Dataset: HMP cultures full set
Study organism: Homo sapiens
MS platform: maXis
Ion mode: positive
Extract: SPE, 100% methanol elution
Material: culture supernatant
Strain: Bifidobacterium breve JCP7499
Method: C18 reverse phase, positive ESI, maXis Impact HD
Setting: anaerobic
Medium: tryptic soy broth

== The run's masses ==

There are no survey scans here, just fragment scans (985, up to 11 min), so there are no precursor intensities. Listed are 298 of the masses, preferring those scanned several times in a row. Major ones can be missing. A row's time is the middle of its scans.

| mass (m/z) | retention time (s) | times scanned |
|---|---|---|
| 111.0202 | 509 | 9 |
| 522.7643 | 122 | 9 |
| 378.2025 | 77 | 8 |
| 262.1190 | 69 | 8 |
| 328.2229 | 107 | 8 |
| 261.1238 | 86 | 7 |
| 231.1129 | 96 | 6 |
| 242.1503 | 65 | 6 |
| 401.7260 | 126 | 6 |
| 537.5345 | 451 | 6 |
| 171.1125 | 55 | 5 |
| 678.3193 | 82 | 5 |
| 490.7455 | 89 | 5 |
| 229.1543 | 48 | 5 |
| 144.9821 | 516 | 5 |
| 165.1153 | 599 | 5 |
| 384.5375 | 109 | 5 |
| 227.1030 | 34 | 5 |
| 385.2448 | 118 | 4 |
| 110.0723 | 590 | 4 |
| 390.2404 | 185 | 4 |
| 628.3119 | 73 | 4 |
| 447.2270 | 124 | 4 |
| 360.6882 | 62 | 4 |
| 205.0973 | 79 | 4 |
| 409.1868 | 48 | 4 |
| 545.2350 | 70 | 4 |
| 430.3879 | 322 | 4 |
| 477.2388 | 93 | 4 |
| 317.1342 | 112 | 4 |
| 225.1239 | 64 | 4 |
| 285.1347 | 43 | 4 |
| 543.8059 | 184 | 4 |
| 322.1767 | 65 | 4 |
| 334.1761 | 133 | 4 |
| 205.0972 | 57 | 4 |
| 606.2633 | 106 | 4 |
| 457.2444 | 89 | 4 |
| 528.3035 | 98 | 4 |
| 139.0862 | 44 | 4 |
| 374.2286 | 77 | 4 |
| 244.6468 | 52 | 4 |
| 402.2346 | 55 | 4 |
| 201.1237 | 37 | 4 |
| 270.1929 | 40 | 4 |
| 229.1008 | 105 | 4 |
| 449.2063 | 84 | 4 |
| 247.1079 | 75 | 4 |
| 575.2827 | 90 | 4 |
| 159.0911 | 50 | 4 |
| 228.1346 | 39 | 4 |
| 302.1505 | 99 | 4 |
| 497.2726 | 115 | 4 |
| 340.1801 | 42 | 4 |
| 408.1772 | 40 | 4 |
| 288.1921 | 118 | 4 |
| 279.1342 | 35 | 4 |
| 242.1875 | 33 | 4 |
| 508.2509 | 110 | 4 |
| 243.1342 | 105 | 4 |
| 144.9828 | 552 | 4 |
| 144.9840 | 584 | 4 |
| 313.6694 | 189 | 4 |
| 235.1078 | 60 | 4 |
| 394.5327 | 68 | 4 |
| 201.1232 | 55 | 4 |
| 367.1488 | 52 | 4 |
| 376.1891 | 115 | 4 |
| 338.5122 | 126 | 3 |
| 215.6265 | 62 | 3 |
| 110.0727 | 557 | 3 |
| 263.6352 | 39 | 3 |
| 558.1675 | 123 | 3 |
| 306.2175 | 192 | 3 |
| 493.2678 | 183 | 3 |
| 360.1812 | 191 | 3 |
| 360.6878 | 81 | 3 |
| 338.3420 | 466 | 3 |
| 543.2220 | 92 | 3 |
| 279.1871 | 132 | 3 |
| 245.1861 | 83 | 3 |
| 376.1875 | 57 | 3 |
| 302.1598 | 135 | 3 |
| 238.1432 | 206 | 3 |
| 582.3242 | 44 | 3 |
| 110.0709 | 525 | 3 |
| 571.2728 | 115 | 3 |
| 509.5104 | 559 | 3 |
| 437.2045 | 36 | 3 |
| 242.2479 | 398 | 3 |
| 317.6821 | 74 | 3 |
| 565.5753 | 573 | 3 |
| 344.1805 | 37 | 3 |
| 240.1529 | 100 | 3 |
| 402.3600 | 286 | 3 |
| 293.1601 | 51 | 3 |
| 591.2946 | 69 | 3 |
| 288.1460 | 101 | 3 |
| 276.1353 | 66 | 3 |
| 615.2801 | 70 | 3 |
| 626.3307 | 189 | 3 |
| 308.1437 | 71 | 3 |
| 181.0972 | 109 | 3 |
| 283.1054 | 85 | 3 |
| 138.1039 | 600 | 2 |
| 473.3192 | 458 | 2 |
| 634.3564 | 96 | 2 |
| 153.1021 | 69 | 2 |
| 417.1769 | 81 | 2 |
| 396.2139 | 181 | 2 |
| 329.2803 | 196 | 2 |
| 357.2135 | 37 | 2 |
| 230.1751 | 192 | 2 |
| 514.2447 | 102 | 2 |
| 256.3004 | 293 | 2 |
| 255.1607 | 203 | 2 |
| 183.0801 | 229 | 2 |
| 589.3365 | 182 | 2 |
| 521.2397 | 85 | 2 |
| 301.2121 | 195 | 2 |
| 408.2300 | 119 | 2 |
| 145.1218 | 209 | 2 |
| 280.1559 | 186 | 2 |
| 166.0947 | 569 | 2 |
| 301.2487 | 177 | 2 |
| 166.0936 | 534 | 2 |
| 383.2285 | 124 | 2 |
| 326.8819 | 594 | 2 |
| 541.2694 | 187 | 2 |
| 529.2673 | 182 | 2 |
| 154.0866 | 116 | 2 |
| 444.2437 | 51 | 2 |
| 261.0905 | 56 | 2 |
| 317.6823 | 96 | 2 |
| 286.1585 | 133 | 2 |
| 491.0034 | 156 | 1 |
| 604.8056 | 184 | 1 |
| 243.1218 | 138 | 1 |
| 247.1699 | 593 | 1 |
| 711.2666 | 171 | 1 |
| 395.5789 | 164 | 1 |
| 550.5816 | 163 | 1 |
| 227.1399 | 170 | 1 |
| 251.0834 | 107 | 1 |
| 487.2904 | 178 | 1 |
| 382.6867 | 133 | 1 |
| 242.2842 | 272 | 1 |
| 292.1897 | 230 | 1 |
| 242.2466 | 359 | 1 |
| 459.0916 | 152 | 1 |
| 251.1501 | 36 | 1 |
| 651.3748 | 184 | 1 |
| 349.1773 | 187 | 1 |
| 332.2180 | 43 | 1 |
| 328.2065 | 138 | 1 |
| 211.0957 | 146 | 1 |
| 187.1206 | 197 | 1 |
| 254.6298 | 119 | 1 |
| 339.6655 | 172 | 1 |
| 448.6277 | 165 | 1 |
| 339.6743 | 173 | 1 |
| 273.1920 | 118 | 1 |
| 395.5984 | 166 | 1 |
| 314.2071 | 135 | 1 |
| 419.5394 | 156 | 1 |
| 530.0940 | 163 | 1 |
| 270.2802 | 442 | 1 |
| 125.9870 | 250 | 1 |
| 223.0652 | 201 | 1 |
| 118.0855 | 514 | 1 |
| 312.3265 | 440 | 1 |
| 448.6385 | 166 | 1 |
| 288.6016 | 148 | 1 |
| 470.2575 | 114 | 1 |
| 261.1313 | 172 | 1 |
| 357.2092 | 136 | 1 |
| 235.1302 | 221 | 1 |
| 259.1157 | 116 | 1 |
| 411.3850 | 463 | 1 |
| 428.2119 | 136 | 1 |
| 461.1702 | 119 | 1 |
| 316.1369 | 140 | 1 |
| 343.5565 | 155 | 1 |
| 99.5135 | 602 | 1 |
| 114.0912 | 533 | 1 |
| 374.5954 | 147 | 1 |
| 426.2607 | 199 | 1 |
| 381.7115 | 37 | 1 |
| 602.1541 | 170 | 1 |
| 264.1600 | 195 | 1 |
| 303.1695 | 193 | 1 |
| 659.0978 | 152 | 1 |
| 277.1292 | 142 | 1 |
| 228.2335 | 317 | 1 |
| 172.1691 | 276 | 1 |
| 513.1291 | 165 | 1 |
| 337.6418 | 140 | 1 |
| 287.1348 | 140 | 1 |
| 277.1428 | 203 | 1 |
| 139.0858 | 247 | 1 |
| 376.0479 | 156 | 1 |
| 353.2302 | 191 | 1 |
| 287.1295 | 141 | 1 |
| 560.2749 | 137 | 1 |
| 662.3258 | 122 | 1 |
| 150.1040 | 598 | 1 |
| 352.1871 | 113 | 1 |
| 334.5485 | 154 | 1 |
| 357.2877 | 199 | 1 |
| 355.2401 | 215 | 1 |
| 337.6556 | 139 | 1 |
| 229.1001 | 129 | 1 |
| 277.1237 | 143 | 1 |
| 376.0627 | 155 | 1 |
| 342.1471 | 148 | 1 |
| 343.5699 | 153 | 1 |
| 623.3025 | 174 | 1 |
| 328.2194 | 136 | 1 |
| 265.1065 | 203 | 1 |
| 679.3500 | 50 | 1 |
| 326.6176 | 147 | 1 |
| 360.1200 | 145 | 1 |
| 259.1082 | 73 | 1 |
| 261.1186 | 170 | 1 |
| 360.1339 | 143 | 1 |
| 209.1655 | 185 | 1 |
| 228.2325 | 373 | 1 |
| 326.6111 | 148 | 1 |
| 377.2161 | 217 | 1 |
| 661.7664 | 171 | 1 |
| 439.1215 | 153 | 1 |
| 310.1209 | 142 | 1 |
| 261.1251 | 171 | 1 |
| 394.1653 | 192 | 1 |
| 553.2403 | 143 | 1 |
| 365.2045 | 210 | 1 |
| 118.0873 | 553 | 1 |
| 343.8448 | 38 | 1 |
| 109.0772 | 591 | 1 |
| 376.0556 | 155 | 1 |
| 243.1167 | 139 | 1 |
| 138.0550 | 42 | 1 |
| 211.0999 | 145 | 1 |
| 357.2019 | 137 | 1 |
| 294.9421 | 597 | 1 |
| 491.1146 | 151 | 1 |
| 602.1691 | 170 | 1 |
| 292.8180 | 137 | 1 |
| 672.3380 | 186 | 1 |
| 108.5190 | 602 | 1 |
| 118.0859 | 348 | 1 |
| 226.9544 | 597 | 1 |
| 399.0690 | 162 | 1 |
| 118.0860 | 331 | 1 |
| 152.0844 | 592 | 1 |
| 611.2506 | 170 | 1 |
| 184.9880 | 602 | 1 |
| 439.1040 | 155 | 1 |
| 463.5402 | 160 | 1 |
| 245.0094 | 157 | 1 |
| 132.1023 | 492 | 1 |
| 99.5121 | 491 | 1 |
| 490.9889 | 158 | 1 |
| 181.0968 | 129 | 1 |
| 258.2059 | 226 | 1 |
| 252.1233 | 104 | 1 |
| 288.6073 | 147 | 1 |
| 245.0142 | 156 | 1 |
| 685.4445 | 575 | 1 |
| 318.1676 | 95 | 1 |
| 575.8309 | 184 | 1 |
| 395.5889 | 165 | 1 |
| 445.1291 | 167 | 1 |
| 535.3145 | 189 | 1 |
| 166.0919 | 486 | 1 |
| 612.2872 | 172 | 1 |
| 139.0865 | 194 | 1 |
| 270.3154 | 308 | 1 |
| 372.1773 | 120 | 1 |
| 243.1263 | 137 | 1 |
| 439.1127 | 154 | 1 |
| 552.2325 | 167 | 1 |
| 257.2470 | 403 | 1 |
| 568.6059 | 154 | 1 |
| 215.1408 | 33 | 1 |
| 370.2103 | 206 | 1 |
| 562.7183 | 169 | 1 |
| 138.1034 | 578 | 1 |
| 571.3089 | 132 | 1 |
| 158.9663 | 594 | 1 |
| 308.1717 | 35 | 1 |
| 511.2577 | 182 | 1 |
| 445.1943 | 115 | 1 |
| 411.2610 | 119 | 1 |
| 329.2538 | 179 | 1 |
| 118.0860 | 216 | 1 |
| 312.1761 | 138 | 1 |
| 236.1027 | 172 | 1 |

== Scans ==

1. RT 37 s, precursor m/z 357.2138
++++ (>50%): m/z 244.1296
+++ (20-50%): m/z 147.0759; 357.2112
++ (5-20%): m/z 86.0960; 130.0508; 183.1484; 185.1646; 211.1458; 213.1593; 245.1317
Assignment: [M+H]+ of C16H28N4O5; a weak lead is Ile-Pro-Gln, CCC(C)C(N)C(=O)N1CCCC1C(=O)NC(CCC(N)=O)C(=O)O or something close to it. (p = 0.52).
Peaks: 86.0960 C5H12N+; 147.0759 C5H11N2O3+; 183.1484 C10H19N2O+; 185.1646 C10H21N2O+; 213.1593 C11H21N2O2+; 244.1296 C10H18N3O4+; 357.2112 C16H29N4O5+ precursor
Possible structures for C16H28N4O5 [M+H]+ (probability): Ile-Pro-Gln, CCC(C)C(N)C(=O)N1CCCC1C(=O)NC(CCC(N)=O)C(=O)O 0.26; Leu-Pro-Gln, CC(C)CC(N)C(=O)N1CCCC1C(=O)NC(CCC(N)=O)C(=O)O 0.15; not listed 0.59

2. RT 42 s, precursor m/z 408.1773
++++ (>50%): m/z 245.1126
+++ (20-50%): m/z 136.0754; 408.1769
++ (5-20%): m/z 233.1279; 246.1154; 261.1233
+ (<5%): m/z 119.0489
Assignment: Likely Tyr-Pro-Glu, NC(Cc1ccc(O)cc1)C(=O)N1CCCC1C(=O)NC(CCC(=O)O)C(=O)O or a close isomer (C19H25N3O7, [M+H]+). (p = 0.77).
Peaks: 119.0489 C8H7O+; 136.0754 C8H10NO+; 233.1279 C13H17N2O2+; 245.1126 C10H17N2O5+; 261.1233 C14H17N2O3+; 408.1769 C19H26N3O7+ precursor

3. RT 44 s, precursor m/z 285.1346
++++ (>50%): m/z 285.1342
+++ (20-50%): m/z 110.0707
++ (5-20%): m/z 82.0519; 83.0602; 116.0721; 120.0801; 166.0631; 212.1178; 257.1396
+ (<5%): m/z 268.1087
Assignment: [M+H]+ of C15H16N4O2; a weak lead is CYCLO(-HIS-PHE), O=C1NC(Cc2cnc[nH]2)C(=O)NC1Cc1ccccc1 or something close to it. (p = 0.69).
Peaks: 83.0602 C4H7N2+; 110.0707 C5H8N3+; 120.0801 C8H10N+; 212.1178 C13H14N3+ (C2H3NO2 lost); 257.1396 C14H17N4O+ (CO lost); 268.1087 C15H14N3O2+ (NH3 lost); 285.1342 C15H17N4O2+ precursor

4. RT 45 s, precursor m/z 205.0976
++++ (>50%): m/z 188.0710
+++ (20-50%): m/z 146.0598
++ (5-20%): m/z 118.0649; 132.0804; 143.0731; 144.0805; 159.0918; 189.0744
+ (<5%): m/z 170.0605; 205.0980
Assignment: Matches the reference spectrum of Tryptophan. Formula C11H12N2O2, ion [M+H]+, structure O=C(O)C(N)Cc1c[nH]c2ccccc12. Ambiguous: O=C(O)CNCc1c[nH]c2ccccc12 fits too.
Peaks: 118.0649 C8H8N+ (C3H5NO2 lost); 132.0804 C9H10N+ (C2H3NO2 lost); 144.0805 C10H10N+ (CH3NO2 lost); 146.0598 C9H8NO+ (C2H5NO lost); 159.0918 C10H11N2+ (CH2O2 lost); 170.0605 C11H8NO+ (H2O + NH3 lost); 188.0710 C11H10NO2+ (NH3 lost); 205.0980 C11H13N2O2+ precursor

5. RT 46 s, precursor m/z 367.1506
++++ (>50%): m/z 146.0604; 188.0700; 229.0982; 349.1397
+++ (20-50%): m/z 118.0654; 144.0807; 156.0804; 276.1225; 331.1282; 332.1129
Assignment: Likely 1-beta-D-Glucopyranosyl-L-tryptophan, NC(Cc1cn(C2OC(CO)C(O)C(O)C2O)c2ccccc12)C(=O)O or a close isomer (C17H22N2O7, [M+H]+). (p = 0.83).
Peaks: 118.0654 C8H8N+; 144.0807 C10H10N+; 146.0604 C9H8NO+; 156.0804 C11H10N+; 188.0700 C11H10NO2+; 229.0982 C13H13N2O2+; 276.1225 C15H18NO4+ (C2H5NO3 lost); 331.1282 C17H19N2O5+ (2 H2O lost); 332.1129 C17H18NO6+ (H2O + NH3 lost); 349.1397 C17H21N2O6+ (H2O lost)

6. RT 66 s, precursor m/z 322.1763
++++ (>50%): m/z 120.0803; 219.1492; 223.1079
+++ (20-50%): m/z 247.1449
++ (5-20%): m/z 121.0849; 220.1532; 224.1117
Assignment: Likely Val-Phe-Gly, CC(C)C(N)C(=O)NC(Cc1ccccc1)C(=O)NCC(=O)O or a close isomer (C16H23N3O4, [M+H]+). (p = 0.79).
Peaks: 120.0803 C8H10N+; 219.1492 C13H19N2O+; 223.1079 C11H15N2O3+ (C5H9NO lost); 247.1449 C14H19N2O2+ (C2H5NO2 lost)

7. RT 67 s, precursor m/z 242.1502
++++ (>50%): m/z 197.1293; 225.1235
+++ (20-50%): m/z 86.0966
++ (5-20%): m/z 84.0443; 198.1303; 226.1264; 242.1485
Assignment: [M+H]+ of C11H19N3O3; a weak lead is CC(C)CC1NC(=O)C(CCC(N)=O)NC1=O or something close to it. (p = 0.63). Class: Carboxylic acids and derivatives.
Peaks: 84.0443 C4H6NO+; 86.0966 C5H12N+; 197.1293 C10H17N2O2+ (CH3NO lost); 225.1235 C11H17N2O3+ (NH3 lost); 242.1485 C11H20N3O3+ precursor

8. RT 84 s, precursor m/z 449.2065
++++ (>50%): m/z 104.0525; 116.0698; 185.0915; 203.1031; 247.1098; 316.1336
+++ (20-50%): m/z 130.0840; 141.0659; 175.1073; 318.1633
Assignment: Likely CSCCC(NC(=O)C(NC(=O)C(N)C(C)O)C(C)O)C(=O)N1CCCC1C(=O)O or a close isomer (C18H32N4O7S, [M+H]+). (p = 0.76). Class: Carboxylic acids and derivatives.
Peaks: 104.0525 C4H10NS+; 116.0698 C5H10NO2+; 141.0659 C6H9N2O2+; 175.1073 C7H15N2O3+; 185.0915 C8H13N2O3+; 203.1031 C8H15N2O4+; 247.1098 C10H19N2O3S+

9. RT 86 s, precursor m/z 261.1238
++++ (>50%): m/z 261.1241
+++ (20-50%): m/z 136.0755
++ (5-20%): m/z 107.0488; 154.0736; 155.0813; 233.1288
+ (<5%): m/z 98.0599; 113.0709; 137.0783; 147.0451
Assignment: [M+H]+ of C14H16N2O3. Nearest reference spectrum cyclo(tyrosyl-prolyl), N1=C(O)C2CCCN2C(=O)C1Cc1ccc(O)cc1; the fit is partial, so an isomer is as likely.
Peaks: 98.0599 C5H8NO+; 107.0488 C7H7O+; 113.0709 C5H9N2O+; 136.0755 C8H10NO+; 154.0736 C7H10N2O2+•; 155.0813 C7H11N2O2+; 233.1288 C13H17N2O2+ (CO lost); 261.1241 C14H17N2O3+ precursor

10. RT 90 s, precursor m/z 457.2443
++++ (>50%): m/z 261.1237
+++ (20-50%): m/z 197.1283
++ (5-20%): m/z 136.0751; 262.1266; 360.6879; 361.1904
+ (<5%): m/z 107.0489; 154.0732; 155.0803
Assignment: [M+H]+ of C24H32N4O5; a weak lead is Mabetailiamide, CC(C)C1NC(=O)C2CCCN2C(=O)C(Cc2ccc(O)cc2)NC(=O)C2CCCN2C1=O or something close to it. (p = 0.59). Class: Carboxylic acids and derivatives.
Peaks: 107.0489 C7H7O+; 136.0751 C8H10NO+; 155.0803 C7H11N2O2+; 197.1283 C10H17N2O2+; 261.1237 C14H17N2O3+; 361.1904 C23H25N2O2+

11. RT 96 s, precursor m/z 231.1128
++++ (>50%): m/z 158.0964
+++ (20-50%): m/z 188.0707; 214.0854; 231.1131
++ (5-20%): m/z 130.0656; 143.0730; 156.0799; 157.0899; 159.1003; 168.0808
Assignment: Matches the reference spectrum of Tetrahydroharman-3-carboxylic acid. Formula C13H14N2O2, ion [M+H]+, structure c1ccc2[nH]c3c(c2c1)CC(C(=O)O)NC3C. No standard was run, so an isomer is possible.
Peaks: 130.0656 C9H8N+ indolylmethyl (quinolinium); 143.0730 C10H9N+•; 156.0799 C11H10N+ (C2H5NO2 lost); 158.0964 C11H12N+ (C2H3NO2 lost); 168.0808 C12H10N+ (CH5NO2 lost); 188.0707 C11H10NO2+ (C2H5N lost); 214.0854 C13H12NO2+ (NH3 lost); 231.1131 C13H15N2O2+ precursor

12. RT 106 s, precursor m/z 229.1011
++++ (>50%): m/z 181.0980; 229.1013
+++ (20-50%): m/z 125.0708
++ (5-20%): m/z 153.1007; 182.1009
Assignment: [M+H]+ of C10H16N2O2S; a weak lead is cyclo(methionylpropyl), CSCCC1NC(=O)C2CCCN2C1=O or something close to it. (p = 0.60).
Peaks: 125.0708 C6H9N2O+; 153.1007 C8H13N2O+ (C2H4OS lost); 181.0980 C9H13N2O2+ (CH4S lost); 229.1013 C10H17N2O2S+ precursor

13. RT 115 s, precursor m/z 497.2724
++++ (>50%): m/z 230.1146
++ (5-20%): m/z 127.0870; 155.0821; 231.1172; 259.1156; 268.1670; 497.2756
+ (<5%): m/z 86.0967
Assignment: [M+H]+ of C22H36N6O7; a weak lead is CCC(C)C(NC(=O)C1CCCN1C(=O)CN)C(=O)N1CCCC1C(=O)NC(CC(N)=O)C(=O)O or something close to it. (p = 0.52).
Peaks: 86.0967 C5H12N+; 127.0870 C6H11N2O+; 155.0821 C7H11N2O2+

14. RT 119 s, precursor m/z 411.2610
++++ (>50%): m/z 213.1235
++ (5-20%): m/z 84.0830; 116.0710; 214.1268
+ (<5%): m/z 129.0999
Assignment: Likely CC(C)C(N)C(=O)NC(C(=O)N1CCCC1C(=O)N1CCCC1C(=O)O)C(C)C or a close isomer (C20H34N4O5, [M+H]+). (p = 0.75). Class: Polypeptides.
Peaks: 116.0710 C5H10NO2+; 213.1235 C10H17N2O3+

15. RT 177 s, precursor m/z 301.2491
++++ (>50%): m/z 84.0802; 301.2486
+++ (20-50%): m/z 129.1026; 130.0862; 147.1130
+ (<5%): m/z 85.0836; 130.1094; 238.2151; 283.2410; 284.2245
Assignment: [M+H]+ of C16H32N2O3; best candidate, uncertain: Lys-C10:0, CCCCCCCCCC(=O)NC(CCCCN)C(=O)O. (p = 0.64).
Peaks: 84.0802 C5H10N+; 129.1026 C6H13N2O+; 130.0862 C6H12NO2+; 147.1130 C6H15N2O2+; 238.2151 C15H28NO+ (CH5NO2 lost); 301.2486 C16H33N2O3+ precursor
Possible structures for C16H32N2O3 [M+H]+ (probability): Lys-C10:0, CCCCCCCCCC(=O)NC(CCCCN)C(=O)O 0.64; not listed 0.36

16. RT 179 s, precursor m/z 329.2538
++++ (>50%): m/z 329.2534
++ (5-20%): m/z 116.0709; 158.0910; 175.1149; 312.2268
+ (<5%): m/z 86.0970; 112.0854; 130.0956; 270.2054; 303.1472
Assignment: Formula C16H32N4O3, ion [M+H]+. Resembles C10:0 N-Acyl Arginine (CCCCCCCCCC(=O)NC(CCCN=C(N)N)C(=O)O) but not peak for peak; possibly an isomer.
Peaks: 112.0854 C5H10N3+; 116.0709 C5H10NO2+; 158.0910 C6H12N3O2+; 270.2054 C15H28NO3+ (CH5N3 lost); 312.2268 C16H30N3O3+ (NH3 lost); 329.2534 C16H33N4O3+ precursor

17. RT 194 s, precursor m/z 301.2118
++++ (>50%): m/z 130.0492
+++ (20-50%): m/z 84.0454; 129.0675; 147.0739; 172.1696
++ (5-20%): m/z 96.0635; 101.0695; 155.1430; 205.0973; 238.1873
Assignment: Likely Gln-C10:0, CCCCCCCCCC(=O)NC(CCC(N)=O)C(=O)O or a close isomer (C15H28N2O4, [M+H]+). (p = 0.75). Class: Carboxylic acids and derivatives.
Peaks: 84.0454 C4H6NO+; 101.0695 C4H9N2O+; 130.0492 C5H8NO3+; 155.1430 C10H19O+; 172.1696 C10H22NO+
Possible structures for C15H28N2O4 [M+H]+ (probability): Gln-C10:0, CCCCCCCCCC(=O)NC(CCC(N)=O)C(=O)O 0.21; not listed 0.79

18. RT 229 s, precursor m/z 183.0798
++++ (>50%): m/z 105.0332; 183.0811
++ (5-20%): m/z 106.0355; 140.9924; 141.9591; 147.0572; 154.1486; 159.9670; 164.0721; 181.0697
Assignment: [M+H]+ of C13H10O; a weak lead is Benzophenone, O=C(c1ccccc1)c1ccccc1 or something close to it.

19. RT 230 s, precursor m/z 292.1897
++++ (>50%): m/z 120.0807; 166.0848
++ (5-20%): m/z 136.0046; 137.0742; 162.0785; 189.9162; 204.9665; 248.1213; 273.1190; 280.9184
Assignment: Likely Phe-C8:0, CCCCCCCC(=O)NC(Cc1ccccc1)C(=O)O or a close isomer (C17H25NO3, [M+H]+). (p = 0.80).
Peaks: 120.0807 C8H10N+; 166.0848 C9H12NO2+
Possible structures for C17H25NO3 [M+H]+ (probability): Phe-C8:0, CCCCCCCC(=O)NC(Cc1ccccc1)C(=O)O 0.38; CCC(C)CCCC(=O)NC(Cc1ccccc1)C(=O)O (in silico) 0.03; not listed 0.59

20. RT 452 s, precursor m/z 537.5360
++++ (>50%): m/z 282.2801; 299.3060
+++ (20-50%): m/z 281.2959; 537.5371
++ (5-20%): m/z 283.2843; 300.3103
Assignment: [M+H]+ of C34H68N2O2; a weak lead is N-[2-(hexadecanoylamino)ethyl]hexadecanamide, CCCCCCCCCCCCCCCC(=O)NCCNC(=O)CCCCCCCCCCCCCCC or something close to it. (p = 0.68).
Peaks: 281.2959 C18H37N2+; 282.2801 C18H36NO+; 299.3060 C18H39N2O+; 537.5371 C34H69N2O2+ precursor

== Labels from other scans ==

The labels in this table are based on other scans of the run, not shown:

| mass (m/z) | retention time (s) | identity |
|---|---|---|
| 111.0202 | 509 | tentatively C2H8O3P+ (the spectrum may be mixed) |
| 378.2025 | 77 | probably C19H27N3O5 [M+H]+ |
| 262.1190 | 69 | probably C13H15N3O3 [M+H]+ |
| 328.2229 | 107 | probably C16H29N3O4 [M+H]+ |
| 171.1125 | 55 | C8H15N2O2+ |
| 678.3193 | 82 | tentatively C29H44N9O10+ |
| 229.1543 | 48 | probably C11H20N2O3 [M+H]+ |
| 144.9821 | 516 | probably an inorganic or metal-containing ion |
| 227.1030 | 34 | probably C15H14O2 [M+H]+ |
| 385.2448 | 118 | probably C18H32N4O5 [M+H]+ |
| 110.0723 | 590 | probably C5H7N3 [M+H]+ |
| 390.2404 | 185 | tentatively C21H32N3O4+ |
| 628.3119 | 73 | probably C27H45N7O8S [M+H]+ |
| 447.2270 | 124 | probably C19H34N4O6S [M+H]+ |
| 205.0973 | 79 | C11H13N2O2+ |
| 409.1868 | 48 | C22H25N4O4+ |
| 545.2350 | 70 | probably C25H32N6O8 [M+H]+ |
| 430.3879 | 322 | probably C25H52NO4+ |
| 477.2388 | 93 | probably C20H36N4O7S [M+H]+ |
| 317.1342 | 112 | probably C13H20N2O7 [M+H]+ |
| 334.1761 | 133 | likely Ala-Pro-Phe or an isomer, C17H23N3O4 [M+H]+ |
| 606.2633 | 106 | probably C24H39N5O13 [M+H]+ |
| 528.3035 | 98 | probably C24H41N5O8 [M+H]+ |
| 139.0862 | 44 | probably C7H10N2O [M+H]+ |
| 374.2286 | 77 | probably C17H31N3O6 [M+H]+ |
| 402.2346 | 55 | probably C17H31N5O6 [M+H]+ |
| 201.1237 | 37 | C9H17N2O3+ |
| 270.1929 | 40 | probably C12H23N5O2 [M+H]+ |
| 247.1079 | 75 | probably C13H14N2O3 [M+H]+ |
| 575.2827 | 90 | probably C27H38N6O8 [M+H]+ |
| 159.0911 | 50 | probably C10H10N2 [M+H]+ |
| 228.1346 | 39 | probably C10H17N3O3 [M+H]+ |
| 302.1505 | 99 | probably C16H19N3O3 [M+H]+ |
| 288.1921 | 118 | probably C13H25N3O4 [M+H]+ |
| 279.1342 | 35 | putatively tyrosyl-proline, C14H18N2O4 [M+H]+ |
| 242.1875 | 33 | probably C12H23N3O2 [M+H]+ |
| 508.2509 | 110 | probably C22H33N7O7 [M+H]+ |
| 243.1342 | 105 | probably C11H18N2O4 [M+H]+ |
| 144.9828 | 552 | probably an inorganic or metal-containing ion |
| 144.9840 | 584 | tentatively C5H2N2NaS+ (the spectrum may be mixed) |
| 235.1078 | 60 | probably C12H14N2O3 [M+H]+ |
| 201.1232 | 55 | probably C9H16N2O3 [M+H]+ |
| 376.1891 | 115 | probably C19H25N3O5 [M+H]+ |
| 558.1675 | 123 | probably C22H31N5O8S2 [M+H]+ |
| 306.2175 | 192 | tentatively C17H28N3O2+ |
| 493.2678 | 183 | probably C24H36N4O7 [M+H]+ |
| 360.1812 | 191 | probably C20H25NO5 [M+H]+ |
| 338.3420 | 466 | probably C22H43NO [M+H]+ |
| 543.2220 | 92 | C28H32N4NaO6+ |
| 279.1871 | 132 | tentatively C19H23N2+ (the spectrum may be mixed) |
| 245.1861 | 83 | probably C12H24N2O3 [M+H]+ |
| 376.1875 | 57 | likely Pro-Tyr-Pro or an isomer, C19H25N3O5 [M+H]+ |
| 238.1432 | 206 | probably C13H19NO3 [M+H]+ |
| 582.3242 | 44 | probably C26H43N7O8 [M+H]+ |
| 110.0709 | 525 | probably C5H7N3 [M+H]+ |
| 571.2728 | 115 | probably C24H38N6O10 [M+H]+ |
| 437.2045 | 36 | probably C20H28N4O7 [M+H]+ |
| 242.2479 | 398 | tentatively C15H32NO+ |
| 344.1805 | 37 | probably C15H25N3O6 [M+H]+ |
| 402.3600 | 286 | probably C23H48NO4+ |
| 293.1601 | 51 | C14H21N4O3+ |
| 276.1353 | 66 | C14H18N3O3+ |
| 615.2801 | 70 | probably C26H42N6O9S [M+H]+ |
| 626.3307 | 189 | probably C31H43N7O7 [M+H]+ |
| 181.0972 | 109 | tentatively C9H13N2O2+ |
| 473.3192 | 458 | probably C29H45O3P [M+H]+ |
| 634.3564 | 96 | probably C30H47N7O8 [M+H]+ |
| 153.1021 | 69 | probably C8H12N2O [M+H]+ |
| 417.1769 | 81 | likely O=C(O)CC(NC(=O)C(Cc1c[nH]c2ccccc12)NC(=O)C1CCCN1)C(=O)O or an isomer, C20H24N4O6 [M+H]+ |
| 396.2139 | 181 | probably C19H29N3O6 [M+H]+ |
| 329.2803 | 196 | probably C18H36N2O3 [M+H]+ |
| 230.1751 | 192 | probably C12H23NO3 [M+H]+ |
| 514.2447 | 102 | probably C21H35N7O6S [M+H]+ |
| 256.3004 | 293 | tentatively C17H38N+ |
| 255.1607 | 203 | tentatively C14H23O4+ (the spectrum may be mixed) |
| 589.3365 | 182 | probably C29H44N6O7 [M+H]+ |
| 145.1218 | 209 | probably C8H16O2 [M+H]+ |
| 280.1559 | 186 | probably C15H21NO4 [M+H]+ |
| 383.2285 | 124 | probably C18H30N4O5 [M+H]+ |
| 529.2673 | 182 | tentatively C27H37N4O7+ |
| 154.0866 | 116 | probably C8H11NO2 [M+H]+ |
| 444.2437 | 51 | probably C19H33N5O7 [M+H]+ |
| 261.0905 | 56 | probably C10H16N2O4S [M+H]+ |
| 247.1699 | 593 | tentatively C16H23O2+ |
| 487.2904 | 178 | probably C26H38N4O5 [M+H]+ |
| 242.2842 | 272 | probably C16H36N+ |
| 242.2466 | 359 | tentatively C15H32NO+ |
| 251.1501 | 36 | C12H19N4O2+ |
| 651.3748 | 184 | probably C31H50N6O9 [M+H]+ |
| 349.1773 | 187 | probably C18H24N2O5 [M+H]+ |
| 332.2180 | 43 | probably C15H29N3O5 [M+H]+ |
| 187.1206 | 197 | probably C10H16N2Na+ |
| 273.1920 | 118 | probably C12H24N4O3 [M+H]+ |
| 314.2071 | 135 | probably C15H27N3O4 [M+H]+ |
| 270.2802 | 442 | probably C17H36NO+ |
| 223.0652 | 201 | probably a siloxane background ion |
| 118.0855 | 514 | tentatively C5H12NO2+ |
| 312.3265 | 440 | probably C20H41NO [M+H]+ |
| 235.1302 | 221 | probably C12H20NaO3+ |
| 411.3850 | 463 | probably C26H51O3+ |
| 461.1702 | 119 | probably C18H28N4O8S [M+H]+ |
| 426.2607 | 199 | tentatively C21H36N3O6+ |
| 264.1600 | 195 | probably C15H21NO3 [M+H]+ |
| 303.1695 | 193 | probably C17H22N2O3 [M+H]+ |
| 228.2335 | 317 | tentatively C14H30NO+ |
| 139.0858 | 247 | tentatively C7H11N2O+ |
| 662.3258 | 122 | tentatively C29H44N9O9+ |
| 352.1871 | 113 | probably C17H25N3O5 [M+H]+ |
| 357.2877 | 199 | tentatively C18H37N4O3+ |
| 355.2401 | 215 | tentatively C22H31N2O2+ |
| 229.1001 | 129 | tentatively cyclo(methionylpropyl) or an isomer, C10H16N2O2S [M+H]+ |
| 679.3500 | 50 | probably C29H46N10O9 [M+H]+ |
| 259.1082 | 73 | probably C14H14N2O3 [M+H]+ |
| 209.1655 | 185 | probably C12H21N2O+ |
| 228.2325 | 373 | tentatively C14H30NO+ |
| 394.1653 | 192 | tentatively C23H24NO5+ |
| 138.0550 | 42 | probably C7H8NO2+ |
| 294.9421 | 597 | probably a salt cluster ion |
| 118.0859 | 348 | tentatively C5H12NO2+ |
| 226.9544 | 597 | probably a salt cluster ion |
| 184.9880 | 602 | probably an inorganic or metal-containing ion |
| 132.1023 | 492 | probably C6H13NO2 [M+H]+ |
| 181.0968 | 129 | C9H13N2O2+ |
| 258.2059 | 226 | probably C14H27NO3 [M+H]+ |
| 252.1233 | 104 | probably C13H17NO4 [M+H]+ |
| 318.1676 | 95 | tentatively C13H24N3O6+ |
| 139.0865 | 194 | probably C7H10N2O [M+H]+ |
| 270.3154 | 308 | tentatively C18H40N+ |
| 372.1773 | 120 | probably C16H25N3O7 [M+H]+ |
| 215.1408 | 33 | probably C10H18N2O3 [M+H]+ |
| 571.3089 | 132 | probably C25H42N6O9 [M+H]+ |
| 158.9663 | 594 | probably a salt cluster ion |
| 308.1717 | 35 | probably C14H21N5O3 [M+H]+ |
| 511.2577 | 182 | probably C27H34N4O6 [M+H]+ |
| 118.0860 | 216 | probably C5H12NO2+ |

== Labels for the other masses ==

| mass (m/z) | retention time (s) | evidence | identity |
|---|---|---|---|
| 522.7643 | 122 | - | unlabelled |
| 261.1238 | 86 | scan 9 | tentatively cyclo(tyrosyl-prolyl) or an isomer, C14H16N2O3 [M+H]+ |
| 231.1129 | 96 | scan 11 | putatively Tetrahydroharman-3-carboxylic acid, C13H14N2O2 [M+H]+ |
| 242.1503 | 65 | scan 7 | tentatively CC(C)CC1NC(=O)C(CCC(N)=O)NC1=O or an isomer, C11H19N3O3 [M+H]+ |
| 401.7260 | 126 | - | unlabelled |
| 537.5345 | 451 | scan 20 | tentatively N-[2-(hexadecanoylamino)ethyl]hexadecanamide or an isomer, C34H68N2O2 [M+H]+, usually a lab contaminant |
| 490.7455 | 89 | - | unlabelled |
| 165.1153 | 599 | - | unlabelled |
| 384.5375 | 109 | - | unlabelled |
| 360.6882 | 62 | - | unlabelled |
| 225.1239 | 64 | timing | probably [M+H-NH3]+ of the molecule that gives 242.1503 (tentatively CC(C)CC1NC(=O)C(CCC(N)=O)NC1=O or an isomer) |
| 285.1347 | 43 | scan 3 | tentatively CYCLO(-HIS-PHE) or an isomer, C15H16N4O2 [M+H]+ |
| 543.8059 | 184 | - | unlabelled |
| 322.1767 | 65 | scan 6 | likely Val-Phe-Gly or an isomer, C16H23N3O4 [M+H]+ |
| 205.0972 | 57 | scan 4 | putatively Tryptophan or an isomer, C11H12N2O2 [M+H]+ |
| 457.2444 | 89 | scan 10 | tentatively Mabetailiamide or an isomer, C24H32N4O5 [M+H]+ |
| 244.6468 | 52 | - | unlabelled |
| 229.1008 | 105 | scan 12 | tentatively cyclo(methionylpropyl) or an isomer, C10H16N2O2S [M+H]+ |
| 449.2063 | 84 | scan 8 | likely CSCCC(NC(=O)C(NC(=O)C(N)C(C)O)C(C)O)C(=O)N1CCCC1C(=O)O or an isomer, C18H32N4O7S [M+H]+ |
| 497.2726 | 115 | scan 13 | tentatively CCC(C)C(NC(=O)C1CCCN1C(=O)CN)C(=O)N1CCCC1C(=O)NC(CC(N)=O)C(=O)O or an isomer, C22H36N6O7 [M+H]+ |
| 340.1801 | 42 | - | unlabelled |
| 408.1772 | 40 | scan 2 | likely Tyr-Pro-Glu or an isomer, C19H25N3O7 [M+H]+ |
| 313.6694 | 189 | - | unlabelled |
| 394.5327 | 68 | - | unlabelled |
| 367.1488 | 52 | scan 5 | likely 1-beta-D-Glucopyranosyl-L-tryptophan or an isomer, C17H22N2O7 [M+H]+ |
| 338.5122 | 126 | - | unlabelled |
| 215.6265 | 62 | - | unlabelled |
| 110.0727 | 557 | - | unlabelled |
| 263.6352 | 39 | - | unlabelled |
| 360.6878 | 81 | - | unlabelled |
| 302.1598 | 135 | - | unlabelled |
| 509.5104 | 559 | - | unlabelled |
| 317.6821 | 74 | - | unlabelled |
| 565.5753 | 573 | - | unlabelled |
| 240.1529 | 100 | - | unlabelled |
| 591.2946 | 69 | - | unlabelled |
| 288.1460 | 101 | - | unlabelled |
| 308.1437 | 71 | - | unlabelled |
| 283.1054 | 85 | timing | probably [M+Na]+ of the molecule that gives 261.1238 (tentatively cyclo(tyrosyl-prolyl) or an isomer) |
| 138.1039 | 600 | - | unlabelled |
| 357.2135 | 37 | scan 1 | tentatively Ile-Pro-Gln or an isomer, C16H28N4O5 [M+H]+ |
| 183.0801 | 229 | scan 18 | tentatively Benzophenone or an isomer, C13H10O [M+H]+, usually a lab contaminant |
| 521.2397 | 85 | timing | probably [2M+H]+ of the molecule that gives 261.1238 (tentatively cyclo(tyrosyl-prolyl) or an isomer) |
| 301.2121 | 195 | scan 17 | likely Gln-C10:0 or an isomer, C15H28N2O4 [M+H]+ |
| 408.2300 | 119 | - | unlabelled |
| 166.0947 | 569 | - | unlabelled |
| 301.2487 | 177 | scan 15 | tentatively Lys-C10:0, C16H32N2O3 [M+H]+ |
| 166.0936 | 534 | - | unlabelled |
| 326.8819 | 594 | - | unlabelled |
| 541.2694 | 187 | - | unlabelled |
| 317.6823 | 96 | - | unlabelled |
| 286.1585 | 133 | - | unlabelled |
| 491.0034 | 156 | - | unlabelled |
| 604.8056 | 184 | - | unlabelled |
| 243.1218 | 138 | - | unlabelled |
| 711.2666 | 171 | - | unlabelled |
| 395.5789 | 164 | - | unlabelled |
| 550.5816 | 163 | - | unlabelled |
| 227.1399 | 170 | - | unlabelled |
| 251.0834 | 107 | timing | probably [M+Na]+ of the molecule that gives 229.1008 (tentatively cyclo(methionylpropyl) or an isomer) |
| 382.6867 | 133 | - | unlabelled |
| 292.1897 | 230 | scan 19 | likely Phe-C8:0 or an isomer, C17H25NO3 [M+H]+ |
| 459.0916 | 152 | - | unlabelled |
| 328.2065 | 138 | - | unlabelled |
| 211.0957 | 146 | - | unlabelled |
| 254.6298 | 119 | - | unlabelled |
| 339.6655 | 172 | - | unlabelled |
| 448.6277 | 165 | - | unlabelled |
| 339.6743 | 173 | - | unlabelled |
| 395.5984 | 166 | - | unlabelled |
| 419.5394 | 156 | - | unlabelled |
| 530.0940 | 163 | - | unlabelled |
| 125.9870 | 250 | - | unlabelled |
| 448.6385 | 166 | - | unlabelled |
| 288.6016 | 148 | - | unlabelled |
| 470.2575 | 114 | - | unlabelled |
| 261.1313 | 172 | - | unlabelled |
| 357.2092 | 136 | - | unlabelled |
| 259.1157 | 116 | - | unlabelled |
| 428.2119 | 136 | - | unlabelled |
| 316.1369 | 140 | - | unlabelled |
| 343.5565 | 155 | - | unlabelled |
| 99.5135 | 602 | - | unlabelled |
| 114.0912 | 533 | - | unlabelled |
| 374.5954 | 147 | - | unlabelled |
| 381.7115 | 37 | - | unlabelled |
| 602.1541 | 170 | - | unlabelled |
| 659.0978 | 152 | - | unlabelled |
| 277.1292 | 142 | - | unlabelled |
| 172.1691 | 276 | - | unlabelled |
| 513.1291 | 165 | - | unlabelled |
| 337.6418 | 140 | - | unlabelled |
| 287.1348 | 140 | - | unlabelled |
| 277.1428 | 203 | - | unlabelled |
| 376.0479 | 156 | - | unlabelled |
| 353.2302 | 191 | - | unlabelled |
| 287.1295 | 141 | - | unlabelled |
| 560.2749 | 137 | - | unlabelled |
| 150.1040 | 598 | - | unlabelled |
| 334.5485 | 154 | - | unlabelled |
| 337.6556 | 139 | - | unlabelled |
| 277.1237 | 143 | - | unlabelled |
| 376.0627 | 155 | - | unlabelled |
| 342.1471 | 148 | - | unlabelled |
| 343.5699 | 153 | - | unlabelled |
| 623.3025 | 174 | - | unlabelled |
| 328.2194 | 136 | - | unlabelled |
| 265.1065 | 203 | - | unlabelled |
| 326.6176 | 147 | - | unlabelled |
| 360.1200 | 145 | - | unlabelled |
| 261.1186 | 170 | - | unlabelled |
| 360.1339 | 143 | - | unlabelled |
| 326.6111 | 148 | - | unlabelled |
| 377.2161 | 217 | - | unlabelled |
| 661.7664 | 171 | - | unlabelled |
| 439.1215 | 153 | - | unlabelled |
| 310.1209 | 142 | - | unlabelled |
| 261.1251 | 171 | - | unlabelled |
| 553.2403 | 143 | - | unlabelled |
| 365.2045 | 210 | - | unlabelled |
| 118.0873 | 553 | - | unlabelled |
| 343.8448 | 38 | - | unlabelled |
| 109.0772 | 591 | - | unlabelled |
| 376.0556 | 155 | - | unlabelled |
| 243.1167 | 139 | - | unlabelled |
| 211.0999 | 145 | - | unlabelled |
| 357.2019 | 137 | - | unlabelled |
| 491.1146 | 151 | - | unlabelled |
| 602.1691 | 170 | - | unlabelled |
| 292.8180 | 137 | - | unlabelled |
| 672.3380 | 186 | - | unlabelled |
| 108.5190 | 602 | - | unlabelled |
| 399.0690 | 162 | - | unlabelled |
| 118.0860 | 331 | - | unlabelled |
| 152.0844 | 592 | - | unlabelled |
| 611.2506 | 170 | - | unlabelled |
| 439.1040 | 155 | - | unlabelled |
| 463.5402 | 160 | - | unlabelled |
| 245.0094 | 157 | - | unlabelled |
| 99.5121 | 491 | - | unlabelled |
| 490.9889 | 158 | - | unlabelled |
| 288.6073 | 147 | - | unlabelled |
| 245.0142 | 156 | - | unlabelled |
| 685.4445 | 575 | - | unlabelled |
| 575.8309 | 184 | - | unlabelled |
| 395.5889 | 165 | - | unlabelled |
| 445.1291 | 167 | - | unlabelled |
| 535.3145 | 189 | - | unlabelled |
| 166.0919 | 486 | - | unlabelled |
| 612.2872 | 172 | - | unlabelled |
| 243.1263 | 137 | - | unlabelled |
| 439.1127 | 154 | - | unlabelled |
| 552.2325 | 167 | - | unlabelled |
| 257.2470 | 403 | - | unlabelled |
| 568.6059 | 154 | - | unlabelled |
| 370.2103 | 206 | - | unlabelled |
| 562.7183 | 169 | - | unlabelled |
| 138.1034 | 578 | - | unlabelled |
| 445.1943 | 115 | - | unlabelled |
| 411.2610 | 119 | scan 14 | likely CC(C)C(N)C(=O)NC(C(=O)N1CCCC1C(=O)N1CCCC1C(=O)O)C(C)C or an isomer, C20H34N4O5 [M+H]+ |
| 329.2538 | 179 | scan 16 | tentatively C10:0 N-Acyl Arginine or an isomer, C16H32N4O3 [M+H]+ |
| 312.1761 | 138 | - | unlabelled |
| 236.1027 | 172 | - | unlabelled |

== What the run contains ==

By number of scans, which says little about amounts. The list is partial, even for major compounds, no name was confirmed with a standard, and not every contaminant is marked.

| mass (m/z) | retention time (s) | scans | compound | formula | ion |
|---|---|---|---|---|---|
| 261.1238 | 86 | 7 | tentatively cyclo(tyrosyl-prolyl) or an isomer | C14H16N2O3 | [M+H]+ |
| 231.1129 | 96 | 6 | putatively Tetrahydroharman-3-carboxylic acid | C13H14N2O2 | [M+H]+ |
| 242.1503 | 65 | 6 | tentatively CC(C)CC1NC(=O)C(CCC(N)=O)NC1=O or an isomer | C11H19N3O3 | [M+H]+ |
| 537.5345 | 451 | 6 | tentatively N-[2-(hexadecanoylamino)ethyl]hexadecanamide or an isomer, usually a lab contaminant | C34H68N2O2 | [M+H]+ |
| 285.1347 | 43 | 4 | tentatively CYCLO(-HIS-PHE) or an isomer | C15H16N4O2 | [M+H]+ |
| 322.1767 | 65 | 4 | likely Val-Phe-Gly or an isomer | C16H23N3O4 | [M+H]+ |
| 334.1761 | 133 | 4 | likely Ala-Pro-Phe or an isomer | C17H23N3O4 | [M+H]+ |
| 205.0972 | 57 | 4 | putatively Tryptophan or an isomer | C11H12N2O2 | [M+H]+ |
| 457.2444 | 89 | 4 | tentatively Mabetailiamide or an isomer | C24H32N4O5 | [M+H]+ |
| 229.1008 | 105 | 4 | tentatively cyclo(methionylpropyl) or an isomer | C10H16N2O2S | [M+H]+ |
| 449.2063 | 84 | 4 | likely CSCCC(NC(=O)C(NC(=O)C(N)C(C)O)C(C)O)C(=O)N1CCCC1C(=O)O or an isomer | C18H32N4O7S | [M+H]+ |
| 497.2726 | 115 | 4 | tentatively CCC(C)C(NC(=O)C1CCCN1C(=O)CN)C(=O)N1CCCC1C(=O)NC(CC(N)=O)C(=O)O or an isomer | C22H36N6O7 | [M+H]+ |
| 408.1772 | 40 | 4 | likely Tyr-Pro-Glu or an isomer | C19H25N3O7 | [M+H]+ |
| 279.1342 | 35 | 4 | putatively tyrosyl-proline | C14H18N2O4 | [M+H]+ |
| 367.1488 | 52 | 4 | likely 1-beta-D-Glucopyranosyl-L-tryptophan or an isomer | C17H22N2O7 | [M+H]+ |
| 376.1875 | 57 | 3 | likely Pro-Tyr-Pro or an isomer | C19H25N3O5 | [M+H]+ |
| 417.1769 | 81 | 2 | likely O=C(O)CC(NC(=O)C(Cc1c[nH]c2ccccc12)NC(=O)C1CCCN1)C(=O)O or an isomer | C20H24N4O6 | [M+H]+ |
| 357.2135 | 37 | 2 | tentatively Ile-Pro-Gln or an isomer | C16H28N4O5 | [M+H]+ |
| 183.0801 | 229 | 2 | tentatively Benzophenone or an isomer, usually a lab contaminant | C13H10O | [M+H]+ |
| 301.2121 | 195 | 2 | likely Gln-C10:0 or an isomer | C15H28N2O4 | [M+H]+ |
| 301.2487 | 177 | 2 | tentatively Lys-C10:0 | C16H32N2O3 | [M+H]+ |
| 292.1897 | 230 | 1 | likely Phe-C8:0 or an isomer | C17H25NO3 | [M+H]+ |
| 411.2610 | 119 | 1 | likely CC(C)C(N)C(=O)NC(C(=O)N1CCCC1C(=O)N1CCCC1C(=O)O)C(C)C or an isomer | C20H34N4O5 | [M+H]+ |
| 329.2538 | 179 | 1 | tentatively C10:0 N-Acyl Arginine or an isomer | C16H32N4O3 | [M+H]+ |